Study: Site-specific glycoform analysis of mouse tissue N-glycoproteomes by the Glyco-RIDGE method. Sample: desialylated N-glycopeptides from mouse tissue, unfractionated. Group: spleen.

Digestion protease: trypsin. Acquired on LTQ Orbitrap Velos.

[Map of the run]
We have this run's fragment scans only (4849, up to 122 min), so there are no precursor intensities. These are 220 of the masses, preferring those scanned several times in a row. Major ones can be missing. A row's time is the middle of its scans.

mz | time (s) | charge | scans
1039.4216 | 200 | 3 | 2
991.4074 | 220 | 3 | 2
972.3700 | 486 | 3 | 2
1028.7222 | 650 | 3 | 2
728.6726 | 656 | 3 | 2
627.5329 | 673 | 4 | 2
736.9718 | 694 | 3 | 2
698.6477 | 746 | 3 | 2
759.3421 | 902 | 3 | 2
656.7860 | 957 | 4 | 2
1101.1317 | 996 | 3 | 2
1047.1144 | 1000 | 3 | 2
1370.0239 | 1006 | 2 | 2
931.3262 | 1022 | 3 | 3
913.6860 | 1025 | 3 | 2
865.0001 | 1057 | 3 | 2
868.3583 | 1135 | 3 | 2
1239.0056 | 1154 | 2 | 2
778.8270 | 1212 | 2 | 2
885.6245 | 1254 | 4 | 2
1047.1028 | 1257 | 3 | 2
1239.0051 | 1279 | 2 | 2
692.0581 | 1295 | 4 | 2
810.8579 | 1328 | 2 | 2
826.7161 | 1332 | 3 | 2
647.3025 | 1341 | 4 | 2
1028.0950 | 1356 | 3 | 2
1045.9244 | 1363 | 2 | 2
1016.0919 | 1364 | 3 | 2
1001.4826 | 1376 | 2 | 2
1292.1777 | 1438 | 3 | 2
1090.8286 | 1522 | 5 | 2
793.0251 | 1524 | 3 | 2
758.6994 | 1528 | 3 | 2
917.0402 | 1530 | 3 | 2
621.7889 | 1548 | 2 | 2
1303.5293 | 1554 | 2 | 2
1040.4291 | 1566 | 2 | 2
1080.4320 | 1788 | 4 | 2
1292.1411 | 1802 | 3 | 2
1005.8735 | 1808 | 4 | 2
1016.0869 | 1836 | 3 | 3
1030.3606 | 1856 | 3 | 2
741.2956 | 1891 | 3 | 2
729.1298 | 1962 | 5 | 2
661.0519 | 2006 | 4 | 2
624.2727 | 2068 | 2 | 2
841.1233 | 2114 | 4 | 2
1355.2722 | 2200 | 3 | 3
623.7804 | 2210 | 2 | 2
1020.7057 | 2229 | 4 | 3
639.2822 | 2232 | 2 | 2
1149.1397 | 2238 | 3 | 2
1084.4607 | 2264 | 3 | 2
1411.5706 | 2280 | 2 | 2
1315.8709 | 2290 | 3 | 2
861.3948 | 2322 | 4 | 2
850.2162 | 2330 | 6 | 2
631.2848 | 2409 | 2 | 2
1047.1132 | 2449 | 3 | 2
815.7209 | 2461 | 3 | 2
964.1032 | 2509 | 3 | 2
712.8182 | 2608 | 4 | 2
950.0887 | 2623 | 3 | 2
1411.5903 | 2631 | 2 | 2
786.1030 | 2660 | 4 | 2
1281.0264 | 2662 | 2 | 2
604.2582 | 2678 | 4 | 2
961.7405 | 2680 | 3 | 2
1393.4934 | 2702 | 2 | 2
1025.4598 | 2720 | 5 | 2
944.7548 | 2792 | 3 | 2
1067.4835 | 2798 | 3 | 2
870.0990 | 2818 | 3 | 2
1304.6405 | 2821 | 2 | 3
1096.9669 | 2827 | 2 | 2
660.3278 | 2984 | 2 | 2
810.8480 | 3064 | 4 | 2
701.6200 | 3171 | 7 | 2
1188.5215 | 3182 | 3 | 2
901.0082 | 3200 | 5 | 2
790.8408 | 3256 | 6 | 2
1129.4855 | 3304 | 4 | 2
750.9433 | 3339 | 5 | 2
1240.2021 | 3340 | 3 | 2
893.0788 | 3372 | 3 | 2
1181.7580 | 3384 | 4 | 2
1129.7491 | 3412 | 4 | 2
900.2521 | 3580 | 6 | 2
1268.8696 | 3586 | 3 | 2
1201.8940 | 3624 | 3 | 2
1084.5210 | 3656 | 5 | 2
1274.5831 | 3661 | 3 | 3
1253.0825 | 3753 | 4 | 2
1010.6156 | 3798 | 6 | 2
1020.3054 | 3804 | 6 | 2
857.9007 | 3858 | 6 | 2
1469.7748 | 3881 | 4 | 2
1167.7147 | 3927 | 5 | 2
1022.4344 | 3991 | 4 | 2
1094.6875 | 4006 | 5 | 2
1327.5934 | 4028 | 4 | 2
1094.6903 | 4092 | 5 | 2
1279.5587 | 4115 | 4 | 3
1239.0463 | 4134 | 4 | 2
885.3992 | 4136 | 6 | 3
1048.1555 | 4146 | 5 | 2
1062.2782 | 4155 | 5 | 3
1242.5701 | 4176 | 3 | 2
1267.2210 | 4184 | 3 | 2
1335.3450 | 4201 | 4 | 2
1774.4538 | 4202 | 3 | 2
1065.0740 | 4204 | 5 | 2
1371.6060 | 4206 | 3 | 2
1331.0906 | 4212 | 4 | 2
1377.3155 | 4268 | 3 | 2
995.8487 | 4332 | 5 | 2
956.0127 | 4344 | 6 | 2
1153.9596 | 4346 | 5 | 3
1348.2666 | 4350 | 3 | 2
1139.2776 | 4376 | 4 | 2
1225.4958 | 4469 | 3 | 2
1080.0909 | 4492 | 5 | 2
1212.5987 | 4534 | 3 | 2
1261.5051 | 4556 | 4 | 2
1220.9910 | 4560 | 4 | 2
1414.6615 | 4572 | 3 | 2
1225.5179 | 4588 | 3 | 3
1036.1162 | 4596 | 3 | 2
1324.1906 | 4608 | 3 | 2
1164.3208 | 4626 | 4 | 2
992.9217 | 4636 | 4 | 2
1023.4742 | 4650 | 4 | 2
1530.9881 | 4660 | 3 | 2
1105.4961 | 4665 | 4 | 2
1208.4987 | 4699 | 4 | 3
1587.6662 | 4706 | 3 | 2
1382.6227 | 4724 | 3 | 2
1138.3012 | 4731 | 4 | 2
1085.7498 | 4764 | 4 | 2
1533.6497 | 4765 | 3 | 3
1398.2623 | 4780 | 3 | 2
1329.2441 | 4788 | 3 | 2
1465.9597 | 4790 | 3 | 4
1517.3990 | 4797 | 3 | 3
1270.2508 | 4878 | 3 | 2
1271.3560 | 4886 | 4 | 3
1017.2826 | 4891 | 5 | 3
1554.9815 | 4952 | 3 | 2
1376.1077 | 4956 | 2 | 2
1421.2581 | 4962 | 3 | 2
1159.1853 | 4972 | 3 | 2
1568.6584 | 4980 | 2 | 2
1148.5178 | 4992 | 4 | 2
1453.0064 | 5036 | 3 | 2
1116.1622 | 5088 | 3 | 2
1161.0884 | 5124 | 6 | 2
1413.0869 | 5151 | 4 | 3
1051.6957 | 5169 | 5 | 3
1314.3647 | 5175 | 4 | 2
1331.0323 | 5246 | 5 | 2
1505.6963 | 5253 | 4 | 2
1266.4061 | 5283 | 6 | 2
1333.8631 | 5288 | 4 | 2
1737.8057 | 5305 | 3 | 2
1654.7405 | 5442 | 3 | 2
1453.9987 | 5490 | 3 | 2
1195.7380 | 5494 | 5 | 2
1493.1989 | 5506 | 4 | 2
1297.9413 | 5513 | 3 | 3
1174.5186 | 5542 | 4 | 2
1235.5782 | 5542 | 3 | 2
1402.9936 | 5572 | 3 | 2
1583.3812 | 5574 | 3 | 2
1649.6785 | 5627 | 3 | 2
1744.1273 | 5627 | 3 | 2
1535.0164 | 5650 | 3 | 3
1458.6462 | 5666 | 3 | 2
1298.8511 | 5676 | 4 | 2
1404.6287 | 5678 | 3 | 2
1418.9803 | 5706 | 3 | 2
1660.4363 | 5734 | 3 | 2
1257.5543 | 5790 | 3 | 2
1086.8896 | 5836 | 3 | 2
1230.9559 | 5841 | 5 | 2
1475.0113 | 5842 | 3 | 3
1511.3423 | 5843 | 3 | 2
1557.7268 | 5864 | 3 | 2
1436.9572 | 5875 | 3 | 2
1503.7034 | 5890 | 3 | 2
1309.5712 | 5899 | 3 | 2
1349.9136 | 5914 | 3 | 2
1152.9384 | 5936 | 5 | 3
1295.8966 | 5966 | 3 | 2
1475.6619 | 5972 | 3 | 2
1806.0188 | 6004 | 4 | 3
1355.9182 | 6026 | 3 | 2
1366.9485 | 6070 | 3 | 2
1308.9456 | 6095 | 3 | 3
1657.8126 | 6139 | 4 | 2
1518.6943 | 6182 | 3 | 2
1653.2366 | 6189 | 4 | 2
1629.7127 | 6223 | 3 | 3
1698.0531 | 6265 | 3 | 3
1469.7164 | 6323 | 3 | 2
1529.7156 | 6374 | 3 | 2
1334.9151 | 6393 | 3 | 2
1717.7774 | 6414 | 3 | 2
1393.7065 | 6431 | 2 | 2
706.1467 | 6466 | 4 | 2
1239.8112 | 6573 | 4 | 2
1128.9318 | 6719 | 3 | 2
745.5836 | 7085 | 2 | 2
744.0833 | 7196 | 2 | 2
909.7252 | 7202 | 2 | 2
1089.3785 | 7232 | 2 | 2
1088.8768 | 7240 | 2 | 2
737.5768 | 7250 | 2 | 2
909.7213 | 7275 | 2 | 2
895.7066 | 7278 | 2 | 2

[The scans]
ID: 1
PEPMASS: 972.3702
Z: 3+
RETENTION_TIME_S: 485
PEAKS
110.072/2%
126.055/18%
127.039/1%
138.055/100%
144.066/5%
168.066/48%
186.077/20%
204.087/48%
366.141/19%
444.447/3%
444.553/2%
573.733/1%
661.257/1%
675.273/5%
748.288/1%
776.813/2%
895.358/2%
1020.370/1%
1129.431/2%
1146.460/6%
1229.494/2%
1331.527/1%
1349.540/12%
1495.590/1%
Peptide: HN[Glycan:HexNAc4Hex5Fuc1]FSHC[Carbamidomethyl]C[Carbamidomethyl]GK
ID confidence: 90%
From: Afamin (Afm, O89020)
Labelled peaks:
mz,ion
138.055,HexNAc fragment oxonium
204.087,HexNAc oxonium
168.066,HexNAc-2H2O oxonium
186.077,HexNAc-H2O oxonium
366.141,HexHexNAc oxonium
1349.540,Y1
1146.460,Y0
144.066,HexNAc fragment oxonium
675.273,Y1++
895.358,y7
776.813,Y2++
110.072,H immonium
748.288,y6
661.257,y5
573.733,Y0++
1495.590,Y1+Fuc

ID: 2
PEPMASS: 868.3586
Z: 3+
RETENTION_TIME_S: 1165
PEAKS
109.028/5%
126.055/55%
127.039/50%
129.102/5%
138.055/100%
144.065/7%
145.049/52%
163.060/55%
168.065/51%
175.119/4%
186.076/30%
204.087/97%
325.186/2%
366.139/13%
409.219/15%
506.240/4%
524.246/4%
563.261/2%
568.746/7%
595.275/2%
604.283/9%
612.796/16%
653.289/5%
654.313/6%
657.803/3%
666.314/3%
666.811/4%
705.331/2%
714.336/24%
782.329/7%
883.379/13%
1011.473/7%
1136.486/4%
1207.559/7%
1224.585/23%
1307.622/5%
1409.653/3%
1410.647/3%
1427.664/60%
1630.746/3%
Peptide: VN[Glycan:HexNAc2Hex6]KTEEDYAR
ID confidence: 90%
From: Protein CREG1 (Creg1, O88668)
Labelled peaks:
mz,ion
138.055,HexNAc fragment oxonium
204.087,HexNAc oxonium
1427.664,Y1
168.065,HexNAc-2H2O oxonium
186.076,HexNAc-H2O oxonium
714.336,Y1++
1224.585,Y0
612.796,Y0++
409.219,y3
883.379,y7
366.139,HexHexNAc oxonium
144.065,HexNAc fragment oxonium
782.329,y6
1011.473,y8
653.289,y5
175.119,y1
524.246,y4
506.240,y8++
1630.746,Y2
563.261,y9++
325.186,b3-NH3

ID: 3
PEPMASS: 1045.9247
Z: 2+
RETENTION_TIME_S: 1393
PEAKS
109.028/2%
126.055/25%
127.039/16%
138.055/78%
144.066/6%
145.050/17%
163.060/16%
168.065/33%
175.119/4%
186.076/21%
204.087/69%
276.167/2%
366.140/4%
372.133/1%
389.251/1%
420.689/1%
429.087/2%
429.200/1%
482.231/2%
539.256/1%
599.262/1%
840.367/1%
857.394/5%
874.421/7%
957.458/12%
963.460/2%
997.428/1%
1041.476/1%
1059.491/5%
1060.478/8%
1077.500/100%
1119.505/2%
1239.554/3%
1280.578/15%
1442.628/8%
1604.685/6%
Peptide: NPC[Carbamidomethyl]N[Glycan:HexNAc2Hex5]ITR
ID confidence: 90%
From: ADP-ribosyl cyclase/cyclic ADP-ribose hydrolase 1 (Cd38, P56528)
Labelled peaks:
mz,ion
1077.500,Y1
138.055,HexNAc fragment oxonium
204.087,HexNAc oxonium
168.065,HexNAc-2H2O oxonium
186.076,HexNAc-H2O oxonium
1280.578,Y2
1442.628,Y3
874.421,Y0
144.066,HexNAc fragment oxonium
1604.685,Y4
366.140,HexHexNAc oxonium
175.119,y1
276.167,y2
599.262,b5
389.251,y3
372.133,b3
539.256,Y1++

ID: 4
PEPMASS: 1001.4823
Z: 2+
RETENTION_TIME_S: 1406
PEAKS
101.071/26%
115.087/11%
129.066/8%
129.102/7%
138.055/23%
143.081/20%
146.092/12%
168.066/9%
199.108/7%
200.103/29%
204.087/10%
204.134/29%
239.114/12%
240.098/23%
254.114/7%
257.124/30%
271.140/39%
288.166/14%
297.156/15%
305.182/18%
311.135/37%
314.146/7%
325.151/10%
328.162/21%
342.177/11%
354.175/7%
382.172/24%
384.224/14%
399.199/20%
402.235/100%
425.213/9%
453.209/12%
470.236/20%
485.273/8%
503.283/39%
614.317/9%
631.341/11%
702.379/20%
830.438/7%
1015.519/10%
Peptide: AAQQAASSSGQGQQAQTPTGK
ID confidence: 99%
From: Casein kinase I isoform alpha (Csnk1a1, Q8BK63)
Labelled peaks:
mz,ion
402.235,y4
503.283,y5
271.140,b3
257.124,internal QQ
200.103,internal AQ
204.134,y2
101.071,Q immonium
382.172,b4-NH3
328.162,internal AQQ
143.081,b2
470.236,b5
702.379,y7
399.199,b4
305.182,y3
384.224,y4-H2O
453.209,b5-NH3
115.087,a2
631.341,y6
1015.519,y10
614.317,y6-NH3
485.273,y5-H2O
830.438,y8
199.108,internal TP
254.114,b3-NH3
129.102,y1-H2O
314.146,internal QGQ

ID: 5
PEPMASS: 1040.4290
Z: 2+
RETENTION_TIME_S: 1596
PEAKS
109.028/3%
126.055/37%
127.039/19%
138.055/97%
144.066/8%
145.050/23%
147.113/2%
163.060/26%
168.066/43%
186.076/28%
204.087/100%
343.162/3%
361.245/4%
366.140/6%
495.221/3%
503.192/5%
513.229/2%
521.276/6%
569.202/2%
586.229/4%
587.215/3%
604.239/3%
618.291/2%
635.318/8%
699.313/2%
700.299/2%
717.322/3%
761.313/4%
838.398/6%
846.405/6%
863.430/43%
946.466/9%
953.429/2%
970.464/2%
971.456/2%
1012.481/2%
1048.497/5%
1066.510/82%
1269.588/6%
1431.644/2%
Peptide: IDN[Glycan:HexNAc2Hex5]C[Carbamidomethyl]TLK
ID confidence: 90%
From: B-cell receptor CD22 (Cd22, P35329)
Labelled peaks:
mz,ion
204.087,HexNAc oxonium
138.055,HexNAc fragment oxonium
1066.510,Y1
168.066,HexNAc-2H2O oxonium
863.430,Y0
186.076,HexNAc-H2O oxonium
144.066,HexNAc fragment oxonium
635.318,y5
521.276,y4
1269.588,Y2
366.140,HexHexNAc oxonium
503.192,b4
586.229,b5-H2O
361.245,y3
604.239,b5
717.322,b6
587.215,b5-NH3
343.162,b3
700.299,b6-NH3
699.313,b6-H2O
618.291,y5-NH3
1431.644,Y3
147.113,y1

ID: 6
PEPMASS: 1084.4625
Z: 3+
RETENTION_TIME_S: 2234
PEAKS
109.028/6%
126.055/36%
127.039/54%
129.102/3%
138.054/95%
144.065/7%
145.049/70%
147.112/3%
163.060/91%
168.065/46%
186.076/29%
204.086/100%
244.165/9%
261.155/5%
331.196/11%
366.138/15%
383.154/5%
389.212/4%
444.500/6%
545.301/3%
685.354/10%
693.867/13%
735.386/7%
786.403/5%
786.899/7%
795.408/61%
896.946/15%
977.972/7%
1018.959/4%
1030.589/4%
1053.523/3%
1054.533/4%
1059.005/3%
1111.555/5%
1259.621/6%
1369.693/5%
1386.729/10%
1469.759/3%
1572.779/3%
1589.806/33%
Peptide: NGN[Glycan:HexNAc2Hex9]ATLLRTDSPK
ID confidence: 90%
From: H-2 class I histocompatibility antigen, D-B alpha chain (H2-D1, P01899) (or a close relative)
Labelled peaks:
mz,ion
204.086,HexNAc oxonium
138.054,HexNAc fragment oxonium
795.408,Y1++
168.065,HexNAc-2H2O oxonium
1589.806,Y1
186.076,HexNAc-H2O oxonium
896.946,Y2++
366.138,HexHexNAc oxonium
693.867,Y0++
331.196,y3
1386.729,Y0
685.354,y6-H2O
244.165,y2
977.972,Y3++
144.065,HexNAc fragment oxonium
1030.589,y9
147.112,y1
1059.005,Y4++
129.102,y1-H2O

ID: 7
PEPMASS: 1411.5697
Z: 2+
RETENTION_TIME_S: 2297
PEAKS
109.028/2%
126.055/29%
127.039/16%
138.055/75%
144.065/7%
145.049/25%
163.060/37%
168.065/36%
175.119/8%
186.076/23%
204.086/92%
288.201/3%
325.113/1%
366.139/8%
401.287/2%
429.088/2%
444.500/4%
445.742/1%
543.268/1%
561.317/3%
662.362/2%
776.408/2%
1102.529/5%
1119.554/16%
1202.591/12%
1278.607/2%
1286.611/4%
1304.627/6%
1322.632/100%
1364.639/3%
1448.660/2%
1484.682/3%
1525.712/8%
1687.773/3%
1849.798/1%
Peptide: GATNNTC[Carbamidomethyl]IIR with an N-glycan of composition HexNAc2Hex8 (+1702.581 Da) (unlocalised)
ID confidence: 90%
From: Nuclear pore membrane glycoprotein 210 (Nup210, Q9QY81)
Labelled peaks:
mz,ion
1322.632,Y1
204.086,HexNAc oxonium
138.055,HexNAc fragment oxonium
168.065,HexNAc-2H2O oxonium
186.076,HexNAc-H2O oxonium
1119.554,Y0
366.139,HexHexNAc oxonium
175.119,y1
1525.712,Y2
144.065,HexNAc fragment oxonium
1687.773,Y3
288.201,y2
561.317,y4
776.408,y6
662.362,y5
401.287,y3

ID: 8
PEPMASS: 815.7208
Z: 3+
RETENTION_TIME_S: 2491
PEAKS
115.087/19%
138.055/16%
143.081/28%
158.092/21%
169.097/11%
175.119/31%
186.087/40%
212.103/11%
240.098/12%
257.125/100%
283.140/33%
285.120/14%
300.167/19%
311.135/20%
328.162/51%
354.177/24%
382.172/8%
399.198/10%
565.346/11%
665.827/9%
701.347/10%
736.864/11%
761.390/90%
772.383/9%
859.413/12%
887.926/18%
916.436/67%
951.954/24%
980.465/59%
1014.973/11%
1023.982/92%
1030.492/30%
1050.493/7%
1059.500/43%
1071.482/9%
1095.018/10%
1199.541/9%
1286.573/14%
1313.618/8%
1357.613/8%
Peptide: AANAASGAGGSSAAAGSRPGDGGSLGSGAR
ID confidence: 99%
From: Protein CDV3 (Cdv3, Q4VAA2)
Labelled peaks:
mz,ion
257.125,b3
1023.982,y25++
761.390,y9
916.436,y22++
980.465,y24++
328.162,b4
1059.500,y26++
186.087,internal AN
175.119,y1
1030.492,y12
143.081,b2
951.954,y23++
158.092,y1-NH3
311.135,b4-NH3
115.087,a2
300.167,a4
887.926,y21++
240.098,b3-NH3
859.413,y20++
736.864,y17++
1014.973,y25-H2O++
399.198,b5
1095.018,y27++
701.347,y16++
772.383,y18++
665.827,y15++
382.172,b5-NH3
1313.618,y15-NH3
1050.493,y26-H2O++

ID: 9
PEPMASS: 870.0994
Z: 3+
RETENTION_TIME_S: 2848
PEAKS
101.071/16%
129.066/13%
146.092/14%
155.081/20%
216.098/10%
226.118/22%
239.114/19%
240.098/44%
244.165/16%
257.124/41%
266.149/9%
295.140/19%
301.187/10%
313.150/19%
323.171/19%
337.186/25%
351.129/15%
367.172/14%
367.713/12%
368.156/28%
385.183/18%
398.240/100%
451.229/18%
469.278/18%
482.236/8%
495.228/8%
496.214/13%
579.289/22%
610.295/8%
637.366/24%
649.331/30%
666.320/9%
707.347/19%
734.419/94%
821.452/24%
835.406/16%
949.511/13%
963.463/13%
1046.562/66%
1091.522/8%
Peptide: GGTPPQQQQQQQQQPGASPPAAPGPK
ID confidence: 90%
From: Glutaminase kidney isoform, mitochondrial (Gls, D3Z7P3)
Labelled peaks:
mz,ion
398.240,y4
734.419,y8
1046.562,y12
257.124,internal QQ
337.186,internal PPAA
637.366,y7
821.452,y9
226.118,internal PQ
579.289,internal PPQQQ
155.081,internal PG
295.140,b4-H2O
707.347,internal PPQQQQ
323.171,internal PPQ
313.150,b4
385.183,internal QQQ
451.229,internal PPQQ
469.278,y5
101.071,Q immonium
244.165,y2
949.511,y11
129.066,internal GA
367.713,y8++
301.187,y3
216.098,b3
666.320,b7
266.149,internal PPA
610.295,internal PQQQQ
482.236,internal PQQQ

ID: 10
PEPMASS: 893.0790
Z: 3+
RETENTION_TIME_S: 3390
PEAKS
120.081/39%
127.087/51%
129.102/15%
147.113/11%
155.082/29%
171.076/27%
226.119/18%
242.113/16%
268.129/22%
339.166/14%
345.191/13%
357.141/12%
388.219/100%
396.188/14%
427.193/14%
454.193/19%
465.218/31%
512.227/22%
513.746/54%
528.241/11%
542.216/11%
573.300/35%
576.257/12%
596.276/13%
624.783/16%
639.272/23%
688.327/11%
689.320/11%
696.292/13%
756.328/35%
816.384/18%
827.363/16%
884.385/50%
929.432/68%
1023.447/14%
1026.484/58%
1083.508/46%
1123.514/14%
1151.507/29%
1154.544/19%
Peptide: GAP[Oxidation]GDRGEAGPP[Oxidation]GPAGFAGPP[Oxidation]GADGQP[Oxidation]GAK
ID confidence: 60%
From: Collagen alpha-1(I) chain (Col1a1, P11087), if the peptide is right
Labelled peaks:
mz,ion
388.219,y4
929.432,y10
1026.484,y11
513.746,y11++
127.087,internal GP-CO
884.385,b10
1083.508,y12
120.081,F immonium
756.328,b8
573.300,y6
465.218,y10++
1151.507,b13
155.082,internal GP
171.076,internal P[Oxidation]G
268.129,internal GPP[Oxidation]
1154.544,y13
454.193,internal PP[Oxidation]GAD
226.119,internal AGP
816.384,y9
242.113,b3
827.363,b9
624.783,b14++
129.102,y1-H2O
339.166,internal AGPP[Oxidation]
396.188,internal P[Oxidation]GPAG
1123.514,a13
576.257,b13++
357.141,internal AP[Oxidation]GD
688.327,y7
147.113,y1

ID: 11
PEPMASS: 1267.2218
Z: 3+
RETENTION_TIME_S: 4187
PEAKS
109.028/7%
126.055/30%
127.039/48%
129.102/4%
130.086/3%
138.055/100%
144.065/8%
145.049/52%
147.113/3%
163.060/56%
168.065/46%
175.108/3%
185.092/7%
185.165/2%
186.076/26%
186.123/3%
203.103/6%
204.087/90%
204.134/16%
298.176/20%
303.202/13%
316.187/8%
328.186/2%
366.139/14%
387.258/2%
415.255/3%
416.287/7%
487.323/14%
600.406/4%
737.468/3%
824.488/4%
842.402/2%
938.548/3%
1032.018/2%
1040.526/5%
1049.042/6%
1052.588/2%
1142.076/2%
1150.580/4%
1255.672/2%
Peptide: TTLVDNNTWNNSHIALVGK with an N-glycan of composition HexNAc2Hex8 (+1702.581 Da) (unlocalised)
ID confidence: 90%
From: Dolichyl-diphosphooligosaccharide--protein glycosyltransferase subunit STT3B (Stt3b, Q3TDQ1)
Labelled peaks:
mz,ion
138.055,HexNAc fragment oxonium
204.087,HexNAc oxonium
168.065,HexNAc-2H2O oxonium
186.076,HexNAc-H2O oxonium
298.176,b3-H2O
204.134,y2
487.323,y5
366.139,HexHexNAc oxonium
303.202,y3
316.187,b3
144.065,HexNAc fragment oxonium
185.092,b2-H2O
416.287,y4
203.103,b2
1049.042,Y0++
1150.580,Y1++
600.406,y6
129.102,y1-H2O
130.086,y1-NH3
415.255,b4
938.548,y9
737.468,y7
175.108,a2
186.123,y2-H2O
147.113,y1
328.186,internal LVD
387.258,a4
1052.588,y10

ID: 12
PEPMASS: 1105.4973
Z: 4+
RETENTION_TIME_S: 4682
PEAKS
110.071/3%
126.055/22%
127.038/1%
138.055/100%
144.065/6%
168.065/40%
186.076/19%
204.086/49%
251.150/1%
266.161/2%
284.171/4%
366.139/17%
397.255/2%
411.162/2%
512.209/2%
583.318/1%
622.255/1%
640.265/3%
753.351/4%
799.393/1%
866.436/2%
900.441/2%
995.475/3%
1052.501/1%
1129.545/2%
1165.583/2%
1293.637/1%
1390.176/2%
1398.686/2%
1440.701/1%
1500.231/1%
Peptide: GDTHTQILEGLQFN[Glycan:HexNAc4Hex5]LTQTSEADIHK
ID confidence: 90%
From: Alpha-1-antitrypsin 1-2 (Serpina1b, P22599) (or a close relative)
Labelled peaks:
mz,ion
138.055,HexNAc fragment oxonium
204.086,HexNAc oxonium
168.065,HexNAc-2H2O oxonium
186.076,HexNAc-H2O oxonium
366.139,HexHexNAc oxonium
144.065,HexNAc fragment oxonium
753.351,b7
284.171,y2
640.265,b6
110.071,H immonium
995.475,b9
866.436,b8
512.209,b5
397.255,y3
1129.545,y10
411.162,b4
900.441,y8
1398.686,Y0++
1165.583,b11
266.161,y2-H2O
1500.231,Y1++
622.255,b6-H2O
1052.501,b10
799.393,y7
1440.701,b13
583.318,y5
1293.637,b12
251.150,internal IH

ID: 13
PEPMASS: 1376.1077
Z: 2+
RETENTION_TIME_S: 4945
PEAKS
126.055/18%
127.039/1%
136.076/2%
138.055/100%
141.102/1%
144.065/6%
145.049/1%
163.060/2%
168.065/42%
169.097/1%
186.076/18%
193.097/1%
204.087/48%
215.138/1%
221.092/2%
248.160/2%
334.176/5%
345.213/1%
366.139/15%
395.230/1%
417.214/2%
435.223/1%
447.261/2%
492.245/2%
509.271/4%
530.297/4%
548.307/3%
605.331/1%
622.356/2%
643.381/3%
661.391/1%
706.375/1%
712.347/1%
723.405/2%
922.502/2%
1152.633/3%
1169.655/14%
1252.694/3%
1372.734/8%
Peptide: GYLLTLN[Glycan:HexNAc3Hex6]FTK
ID confidence: 90%
From: Lysosome-associated membrane glycoprotein 1 (Lamp1, P11438)
Labelled peaks:
mz,ion
138.055,HexNAc fragment oxonium
204.087,HexNAc oxonium
168.065,HexNAc-2H2O oxonium
186.076,HexNAc-H2O oxonium
366.139,HexHexNAc oxonium
1169.655,Y0
1372.734,Y1
144.065,HexNAc fragment oxonium
334.176,b3
530.297,b5-H2O
509.271,y4
548.307,b5
643.381,b6-H2O
492.245,y4-NH3
136.076,Y immonium
622.356,y5
922.502,b8
723.405,y6
248.160,y2
221.092,b2
447.261,b4
395.230,y3
605.331,y5-NH3
706.375,y6-NH3
661.391,b6
193.097,a2
215.138,internal LT

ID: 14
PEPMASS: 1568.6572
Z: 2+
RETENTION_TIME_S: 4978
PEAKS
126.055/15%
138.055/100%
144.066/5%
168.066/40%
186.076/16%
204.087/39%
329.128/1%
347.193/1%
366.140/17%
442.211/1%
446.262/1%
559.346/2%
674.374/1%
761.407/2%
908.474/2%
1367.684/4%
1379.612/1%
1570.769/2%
Peptide: NMTLFSDLVAEK plus an N-glycan near 1769 Da; its composition is open
ID confidence: 90%
From: Collagen alpha-2(VI) chain (Col6a2, Q02788)
Labelled peaks:
mz,ion
138.055,HexNAc fragment oxonium
168.066,HexNAc-2H2O oxonium
204.087,HexNAc oxonium
366.140,HexHexNAc oxonium
186.076,HexNAc-H2O oxonium
144.066,HexNAc fragment oxonium
1367.684,Y0
559.346,y5
761.407,y7
1570.769,Y1
908.474,y8
446.262,y4
347.193,y3
329.128,b3-H2O
442.211,b4-H2O
674.374,y6

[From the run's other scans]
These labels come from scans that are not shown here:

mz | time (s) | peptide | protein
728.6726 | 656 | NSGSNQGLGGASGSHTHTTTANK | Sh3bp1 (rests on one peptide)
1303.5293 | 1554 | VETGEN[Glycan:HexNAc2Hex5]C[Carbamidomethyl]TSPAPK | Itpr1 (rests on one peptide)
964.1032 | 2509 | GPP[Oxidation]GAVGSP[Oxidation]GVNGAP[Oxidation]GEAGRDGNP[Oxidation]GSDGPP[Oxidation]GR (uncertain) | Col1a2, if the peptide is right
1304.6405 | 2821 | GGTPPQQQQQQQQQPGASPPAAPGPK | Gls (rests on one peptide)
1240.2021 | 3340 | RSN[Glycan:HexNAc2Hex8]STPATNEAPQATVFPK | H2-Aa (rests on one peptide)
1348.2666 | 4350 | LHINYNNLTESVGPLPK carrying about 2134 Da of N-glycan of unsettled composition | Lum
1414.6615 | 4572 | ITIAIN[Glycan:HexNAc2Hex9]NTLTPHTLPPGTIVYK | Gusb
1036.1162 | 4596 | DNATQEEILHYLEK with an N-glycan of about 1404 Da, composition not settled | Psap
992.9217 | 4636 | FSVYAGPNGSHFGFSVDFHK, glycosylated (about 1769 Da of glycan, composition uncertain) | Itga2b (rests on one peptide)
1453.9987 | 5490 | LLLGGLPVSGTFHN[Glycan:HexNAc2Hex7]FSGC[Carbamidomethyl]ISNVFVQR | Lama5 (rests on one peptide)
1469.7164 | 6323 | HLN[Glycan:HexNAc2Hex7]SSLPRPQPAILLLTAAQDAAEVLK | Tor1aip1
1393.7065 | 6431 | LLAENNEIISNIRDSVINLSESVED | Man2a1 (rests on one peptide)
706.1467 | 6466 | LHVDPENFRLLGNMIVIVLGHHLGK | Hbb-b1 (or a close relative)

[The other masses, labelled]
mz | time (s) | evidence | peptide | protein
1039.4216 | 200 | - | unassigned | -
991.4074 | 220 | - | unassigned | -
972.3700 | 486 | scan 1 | HN[Glycan:HexNAc4Hex5Fuc1]FSHC[Carbamidomethyl]C[Carbamidomethyl]GK | Afm
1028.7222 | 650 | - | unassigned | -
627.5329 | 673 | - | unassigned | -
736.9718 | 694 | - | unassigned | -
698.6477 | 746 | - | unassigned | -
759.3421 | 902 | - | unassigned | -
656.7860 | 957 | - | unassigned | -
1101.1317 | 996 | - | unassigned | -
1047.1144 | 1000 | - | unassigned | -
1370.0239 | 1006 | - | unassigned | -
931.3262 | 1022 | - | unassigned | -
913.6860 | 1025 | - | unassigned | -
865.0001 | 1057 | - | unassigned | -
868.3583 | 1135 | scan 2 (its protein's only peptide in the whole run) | VN[Glycan:HexNAc2Hex6]KTEEDYAR | Creg1 (rests on one peptide)
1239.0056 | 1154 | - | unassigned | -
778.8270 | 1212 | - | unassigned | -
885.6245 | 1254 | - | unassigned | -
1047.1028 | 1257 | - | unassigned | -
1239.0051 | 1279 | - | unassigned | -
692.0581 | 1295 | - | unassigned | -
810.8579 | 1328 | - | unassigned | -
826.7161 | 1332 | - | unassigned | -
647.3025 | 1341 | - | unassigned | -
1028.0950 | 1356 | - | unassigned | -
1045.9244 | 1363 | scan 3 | NPC[Carbamidomethyl]N[Glycan:HexNAc2Hex5]ITR | Cd38
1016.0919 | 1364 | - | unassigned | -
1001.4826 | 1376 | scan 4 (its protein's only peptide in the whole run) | AAQQAASSSGQGQQAQTPTGK | Csnk1a1 (rests on one peptide)
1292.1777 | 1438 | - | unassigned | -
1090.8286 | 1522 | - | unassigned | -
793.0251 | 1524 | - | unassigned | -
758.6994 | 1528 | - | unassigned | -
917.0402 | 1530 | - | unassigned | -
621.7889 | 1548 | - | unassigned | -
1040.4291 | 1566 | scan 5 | IDN[Glycan:HexNAc2Hex5]C[Carbamidomethyl]TLK | Cd22
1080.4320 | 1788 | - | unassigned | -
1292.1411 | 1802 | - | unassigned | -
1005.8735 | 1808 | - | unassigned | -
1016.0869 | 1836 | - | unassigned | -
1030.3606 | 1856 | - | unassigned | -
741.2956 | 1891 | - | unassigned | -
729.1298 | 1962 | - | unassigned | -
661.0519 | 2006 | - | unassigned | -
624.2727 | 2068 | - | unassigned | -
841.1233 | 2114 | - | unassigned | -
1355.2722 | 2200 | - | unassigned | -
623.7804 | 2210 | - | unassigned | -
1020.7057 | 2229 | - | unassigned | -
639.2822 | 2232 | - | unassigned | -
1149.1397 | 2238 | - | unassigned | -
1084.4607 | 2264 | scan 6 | NGN[Glycan:HexNAc2Hex9]ATLLRTDSPK | H2-D1 (or a close relative)
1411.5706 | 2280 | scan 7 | GATNNTC[Carbamidomethyl]IIR with an N-glycan of composition HexNAc2Hex8 (+1702.581 Da) (unlocalised) | Nup210
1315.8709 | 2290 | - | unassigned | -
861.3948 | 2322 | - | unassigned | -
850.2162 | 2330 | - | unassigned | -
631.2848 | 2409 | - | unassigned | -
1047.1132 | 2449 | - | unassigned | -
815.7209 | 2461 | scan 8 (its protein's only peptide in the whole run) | AANAASGAGGSSAAAGSRPGDGGSLGSGAR | Cdv3 (rests on one peptide)
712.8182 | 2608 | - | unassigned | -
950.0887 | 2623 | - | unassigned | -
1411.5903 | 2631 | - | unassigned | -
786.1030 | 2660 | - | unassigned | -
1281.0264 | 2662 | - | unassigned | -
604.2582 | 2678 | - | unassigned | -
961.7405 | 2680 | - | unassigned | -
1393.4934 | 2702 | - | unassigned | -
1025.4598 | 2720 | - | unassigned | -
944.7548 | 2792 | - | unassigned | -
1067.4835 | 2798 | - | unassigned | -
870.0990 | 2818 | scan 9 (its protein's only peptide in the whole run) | GGTPPQQQQQQQQQPGASPPAAPGPK | Gls (rests on one peptide)
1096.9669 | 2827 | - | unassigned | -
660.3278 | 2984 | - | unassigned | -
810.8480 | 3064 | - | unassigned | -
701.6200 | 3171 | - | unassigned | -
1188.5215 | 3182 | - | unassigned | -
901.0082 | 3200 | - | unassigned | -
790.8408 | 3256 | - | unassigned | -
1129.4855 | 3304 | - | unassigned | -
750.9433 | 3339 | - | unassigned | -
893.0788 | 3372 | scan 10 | GAP[Oxidation]GDRGEAGPP[Oxidation]GPAGFAGPP[Oxidation]GADGQP[Oxidation]GAK (uncertain) | Col1a1, if the peptide is right
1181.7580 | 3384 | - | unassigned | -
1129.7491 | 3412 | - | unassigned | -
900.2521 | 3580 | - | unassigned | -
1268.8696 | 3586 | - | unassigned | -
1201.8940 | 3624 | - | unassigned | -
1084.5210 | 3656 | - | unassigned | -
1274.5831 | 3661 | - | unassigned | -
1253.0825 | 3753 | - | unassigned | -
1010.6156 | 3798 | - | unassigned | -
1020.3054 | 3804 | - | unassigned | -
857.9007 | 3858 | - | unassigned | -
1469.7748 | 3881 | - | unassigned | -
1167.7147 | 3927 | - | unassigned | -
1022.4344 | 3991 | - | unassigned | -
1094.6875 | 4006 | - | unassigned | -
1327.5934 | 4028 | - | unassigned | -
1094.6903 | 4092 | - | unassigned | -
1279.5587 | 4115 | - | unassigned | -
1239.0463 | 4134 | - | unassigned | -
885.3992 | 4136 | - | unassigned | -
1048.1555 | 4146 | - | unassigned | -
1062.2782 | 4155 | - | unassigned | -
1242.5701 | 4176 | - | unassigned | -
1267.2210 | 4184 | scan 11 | TTLVDNNTWNNSHIALVGK plus an N-glycan of composition HexNAc2Hex8 (+1702.581 Da), site not determined | Stt3b
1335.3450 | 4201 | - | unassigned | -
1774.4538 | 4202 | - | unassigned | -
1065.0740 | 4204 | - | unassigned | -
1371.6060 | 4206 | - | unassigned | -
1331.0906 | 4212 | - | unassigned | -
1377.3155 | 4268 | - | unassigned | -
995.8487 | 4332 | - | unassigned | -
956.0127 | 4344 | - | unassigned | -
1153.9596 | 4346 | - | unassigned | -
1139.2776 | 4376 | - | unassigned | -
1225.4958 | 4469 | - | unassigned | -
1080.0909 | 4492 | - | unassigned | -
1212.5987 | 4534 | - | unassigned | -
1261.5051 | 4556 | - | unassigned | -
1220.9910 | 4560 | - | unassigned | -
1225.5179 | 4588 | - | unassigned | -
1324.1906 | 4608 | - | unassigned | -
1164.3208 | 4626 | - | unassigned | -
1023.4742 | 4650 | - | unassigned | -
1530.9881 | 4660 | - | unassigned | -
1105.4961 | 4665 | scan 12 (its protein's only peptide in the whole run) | GDTHTQILEGLQFN[Glycan:HexNAc4Hex5]LTQTSEADIHK | Serpina1b (or a close relative) (rests on one peptide)
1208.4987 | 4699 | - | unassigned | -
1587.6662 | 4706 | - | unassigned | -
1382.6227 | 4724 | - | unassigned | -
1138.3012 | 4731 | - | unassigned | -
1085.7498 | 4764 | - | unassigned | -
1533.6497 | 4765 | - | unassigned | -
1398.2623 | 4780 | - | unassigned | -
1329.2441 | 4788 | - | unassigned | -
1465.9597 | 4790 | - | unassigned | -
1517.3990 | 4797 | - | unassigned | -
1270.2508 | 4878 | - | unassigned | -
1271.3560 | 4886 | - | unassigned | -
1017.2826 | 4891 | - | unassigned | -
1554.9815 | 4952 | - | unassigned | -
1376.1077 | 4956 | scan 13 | GYLLTLN[Glycan:HexNAc3Hex6]FTK | Lamp1
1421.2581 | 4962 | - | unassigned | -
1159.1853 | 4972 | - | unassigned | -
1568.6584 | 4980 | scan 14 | NMTLFSDLVAEK carrying about 1769 Da of N-glycan of unsettled composition | Col6a2
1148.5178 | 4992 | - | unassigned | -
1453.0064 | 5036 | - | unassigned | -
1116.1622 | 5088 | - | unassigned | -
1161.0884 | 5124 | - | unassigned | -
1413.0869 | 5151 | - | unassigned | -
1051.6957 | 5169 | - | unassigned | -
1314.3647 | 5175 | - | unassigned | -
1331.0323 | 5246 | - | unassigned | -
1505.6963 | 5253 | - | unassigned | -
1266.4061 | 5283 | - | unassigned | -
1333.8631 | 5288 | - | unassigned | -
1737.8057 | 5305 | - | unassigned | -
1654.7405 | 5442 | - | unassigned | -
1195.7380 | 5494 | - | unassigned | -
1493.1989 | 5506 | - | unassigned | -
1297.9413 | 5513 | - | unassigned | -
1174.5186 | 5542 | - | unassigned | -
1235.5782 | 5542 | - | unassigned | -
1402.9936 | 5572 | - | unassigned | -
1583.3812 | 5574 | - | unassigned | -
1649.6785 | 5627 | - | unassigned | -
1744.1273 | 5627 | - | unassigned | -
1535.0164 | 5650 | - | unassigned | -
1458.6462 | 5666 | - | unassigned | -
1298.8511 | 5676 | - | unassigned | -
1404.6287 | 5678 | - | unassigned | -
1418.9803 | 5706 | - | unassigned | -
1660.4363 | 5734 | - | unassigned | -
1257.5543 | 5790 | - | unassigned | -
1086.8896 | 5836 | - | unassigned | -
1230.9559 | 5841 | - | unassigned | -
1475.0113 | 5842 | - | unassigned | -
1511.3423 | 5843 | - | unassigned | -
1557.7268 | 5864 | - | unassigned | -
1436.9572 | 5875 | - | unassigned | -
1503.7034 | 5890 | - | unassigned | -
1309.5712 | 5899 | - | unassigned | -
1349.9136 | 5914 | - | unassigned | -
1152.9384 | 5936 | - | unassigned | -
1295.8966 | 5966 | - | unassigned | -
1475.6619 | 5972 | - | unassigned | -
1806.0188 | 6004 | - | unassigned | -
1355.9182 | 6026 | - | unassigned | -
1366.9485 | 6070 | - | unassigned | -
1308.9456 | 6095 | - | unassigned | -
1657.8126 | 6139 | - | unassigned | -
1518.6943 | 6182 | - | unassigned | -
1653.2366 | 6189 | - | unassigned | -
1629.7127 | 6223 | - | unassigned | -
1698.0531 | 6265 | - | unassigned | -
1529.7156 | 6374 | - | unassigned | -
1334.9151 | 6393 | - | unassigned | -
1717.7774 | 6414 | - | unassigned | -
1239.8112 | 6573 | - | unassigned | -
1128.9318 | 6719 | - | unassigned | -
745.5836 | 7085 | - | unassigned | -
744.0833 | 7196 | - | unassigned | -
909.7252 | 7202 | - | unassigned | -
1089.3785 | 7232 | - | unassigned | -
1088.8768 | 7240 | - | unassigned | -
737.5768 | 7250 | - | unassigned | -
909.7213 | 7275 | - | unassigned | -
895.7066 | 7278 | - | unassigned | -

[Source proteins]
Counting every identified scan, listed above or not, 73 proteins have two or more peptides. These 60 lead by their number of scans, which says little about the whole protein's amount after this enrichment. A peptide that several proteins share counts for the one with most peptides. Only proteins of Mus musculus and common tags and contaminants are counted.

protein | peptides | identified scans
Collagen alpha-1(III) chain (Col3a1, P08121) | 8 | 26
Prosaposin (Psap, Q61207) | 2 | 21
H-2 class I histocompatibility antigen, D-B alpha chain (H2-D1, P01899) (or a close relative) | 4 | 17
5'-3' exonuclease PLD4 (Pld4, Q8BG07) | 4 | 14
Hypoxia up-regulated protein 1 (Hyou1, Q9JKR6) | 6 | 13
Thrombospondin-1 (Thbs1, P35441) | 2 | 13
Receptor-type tyrosine-protein phosphatase C (Ptprc, P06800) | 9 | 12
Heat shock 70 kDa protein 4 (Hspa4, Q61316) | 7 | 12
B-cell receptor CD22 (Cd22, P35329) | 5 | 12
ADP-ribosyl cyclase/cyclic ADP-ribose hydrolase 1 (Cd38, P56528) | 4 | 11
Cathepsin D (Ctsd, P18242) | 2 | 11
Microfibril-associated glycoprotein 4 (Mfap4, Q9D1H9) | 3 | 10
Collagen alpha-1(VI) chain (Col6a1, Q04857) | 7 | 9
Integrin alpha-L (Itgal, P24063) | 5 | 9
Aminopeptidase N (Anpep, P97449) | 4 | 8
Ran-binding protein 3 (Ranbp3, Q9CT10) | 4 | 8
Lysosome-associated membrane glycoprotein 2 (Lamp2, P17047) | 3 | 8
Complement receptor type 2 (Cr2, P19070) | 3 | 8
Heterogeneous nuclear ribonucleoprotein L (Hnrnpl, Q8R081) | 3 | 8
Collagen alpha-2(I) chain (Col1a2, Q01149) | 6 | 7
Keratin, type I cytoskeletal 9 (KRT9, P35527, Homo sapiens), a common contaminant | 6 | 7
Collagen alpha-2(VI) chain (Col6a2, Q02788) | 4 | 7
Prenylcysteine oxidase 1 (Pcyox1, Q9CQF9) | 4 | 7
Protein disulfide-isomerase A2 (Pdia2, D3Z6P0) | 4 | 7
Basement membrane-specific heparan sulfate proteoglycan core protein (Hspg2, E9PZ16) | 4 | 7
Lumican (Lum, P51885) | 3 | 7
Lysosome-associated membrane glycoprotein 1 (Lamp1, P11438) | 2 | 7
Torsin-1A-interacting protein 1 (Tor1aip1, Q921T2) | 2 | 7
Dolichyl-diphosphooligosaccharide--protein glycosyltransferase subunit STT3B (Stt3b, Q3TDQ1) | 2 | 7
Glutathione hydrolase 5 proenzyme (Ggt5, Q9Z2A9) | 2 | 7
Eukaryotic translation initiation factor 3 subunit B (Eif3b, Q8JZQ9) | 4 | 6
Haptoglobin (Hp, Q61646) | 2 | 6
Integrin alpha-D (Itgad, Q3V0T4) | 2 | 6
Phospholipase B-like 1 (Plbd1, Q8VCI0) | 2 | 6
Hemoglobin subunit beta-1 (Hbb-b1, P02088) | 4 | 5
Nucleophosmin (Npm1, Q61937) | 4 | 5
Rho GTPase-activating protein 17 (Arhgap17, Q3UIA2) | 3 | 5
Aspartyl/asparaginyl beta-hydroxylase (Asph, Q8BSY0) | 3 | 5
Collagen alpha-1(I) chain (Col1a1, P11087) | 3 | 5
Antithrombin-III (Serpinc1, P32261) | 2 | 5
Integrin alpha-1 (Itga1, Q3V3R4) | 2 | 5
Vascular cell adhesion protein 1 (Vcam1, P29533) | 2 | 5
Myeloperoxidase (Mpo, P11247) | 4 | 4
Alpha globin 1 (Hba-a1, Q91VB8) | 4 | 4
Platelet glycoprotein V (Gp5, O08742) | 3 | 4
Pregnancy zone protein (Pzp, Q61838) | 3 | 4
Leucyl-cystinyl aminopeptidase (Lnpep, Q8C129) | 3 | 4
Afamin (Afm, O89020) | 2 | 4
Nuclear pore membrane glycoprotein 210 (Nup210, Q9QY81) | 2 | 4
Beta-glucuronidase (Gusb, P12265) | 2 | 4
Integrin beta-2 (Itgb2, P11835) | 2 | 4
P2X purinoceptor 4 (P2rx4, Q9JJX6) | 3 | 3
Carboxylesterase 1C (Ces1c, P23953) | 3 | 3
Leukocyte surface antigen CD47 (Cd47, Q61735) | 2 | 3
N-acetylglucosamine-6-sulfatase (Gns, Q8BFR4) | 2 | 3
Stabilin-2 (Stab2, Q8R4U0) | 2 | 3
RNA-binding protein Raly (Raly, Q64012) | 2 | 3
Murinoglobulin-1 (Mug1, P28665) | 2 | 3
Fibronectin (Fn1, P11276) | 2 | 3
B-cell antigen receptor complex-associated protein beta chain (Cd79b, P15530) | 2 | 3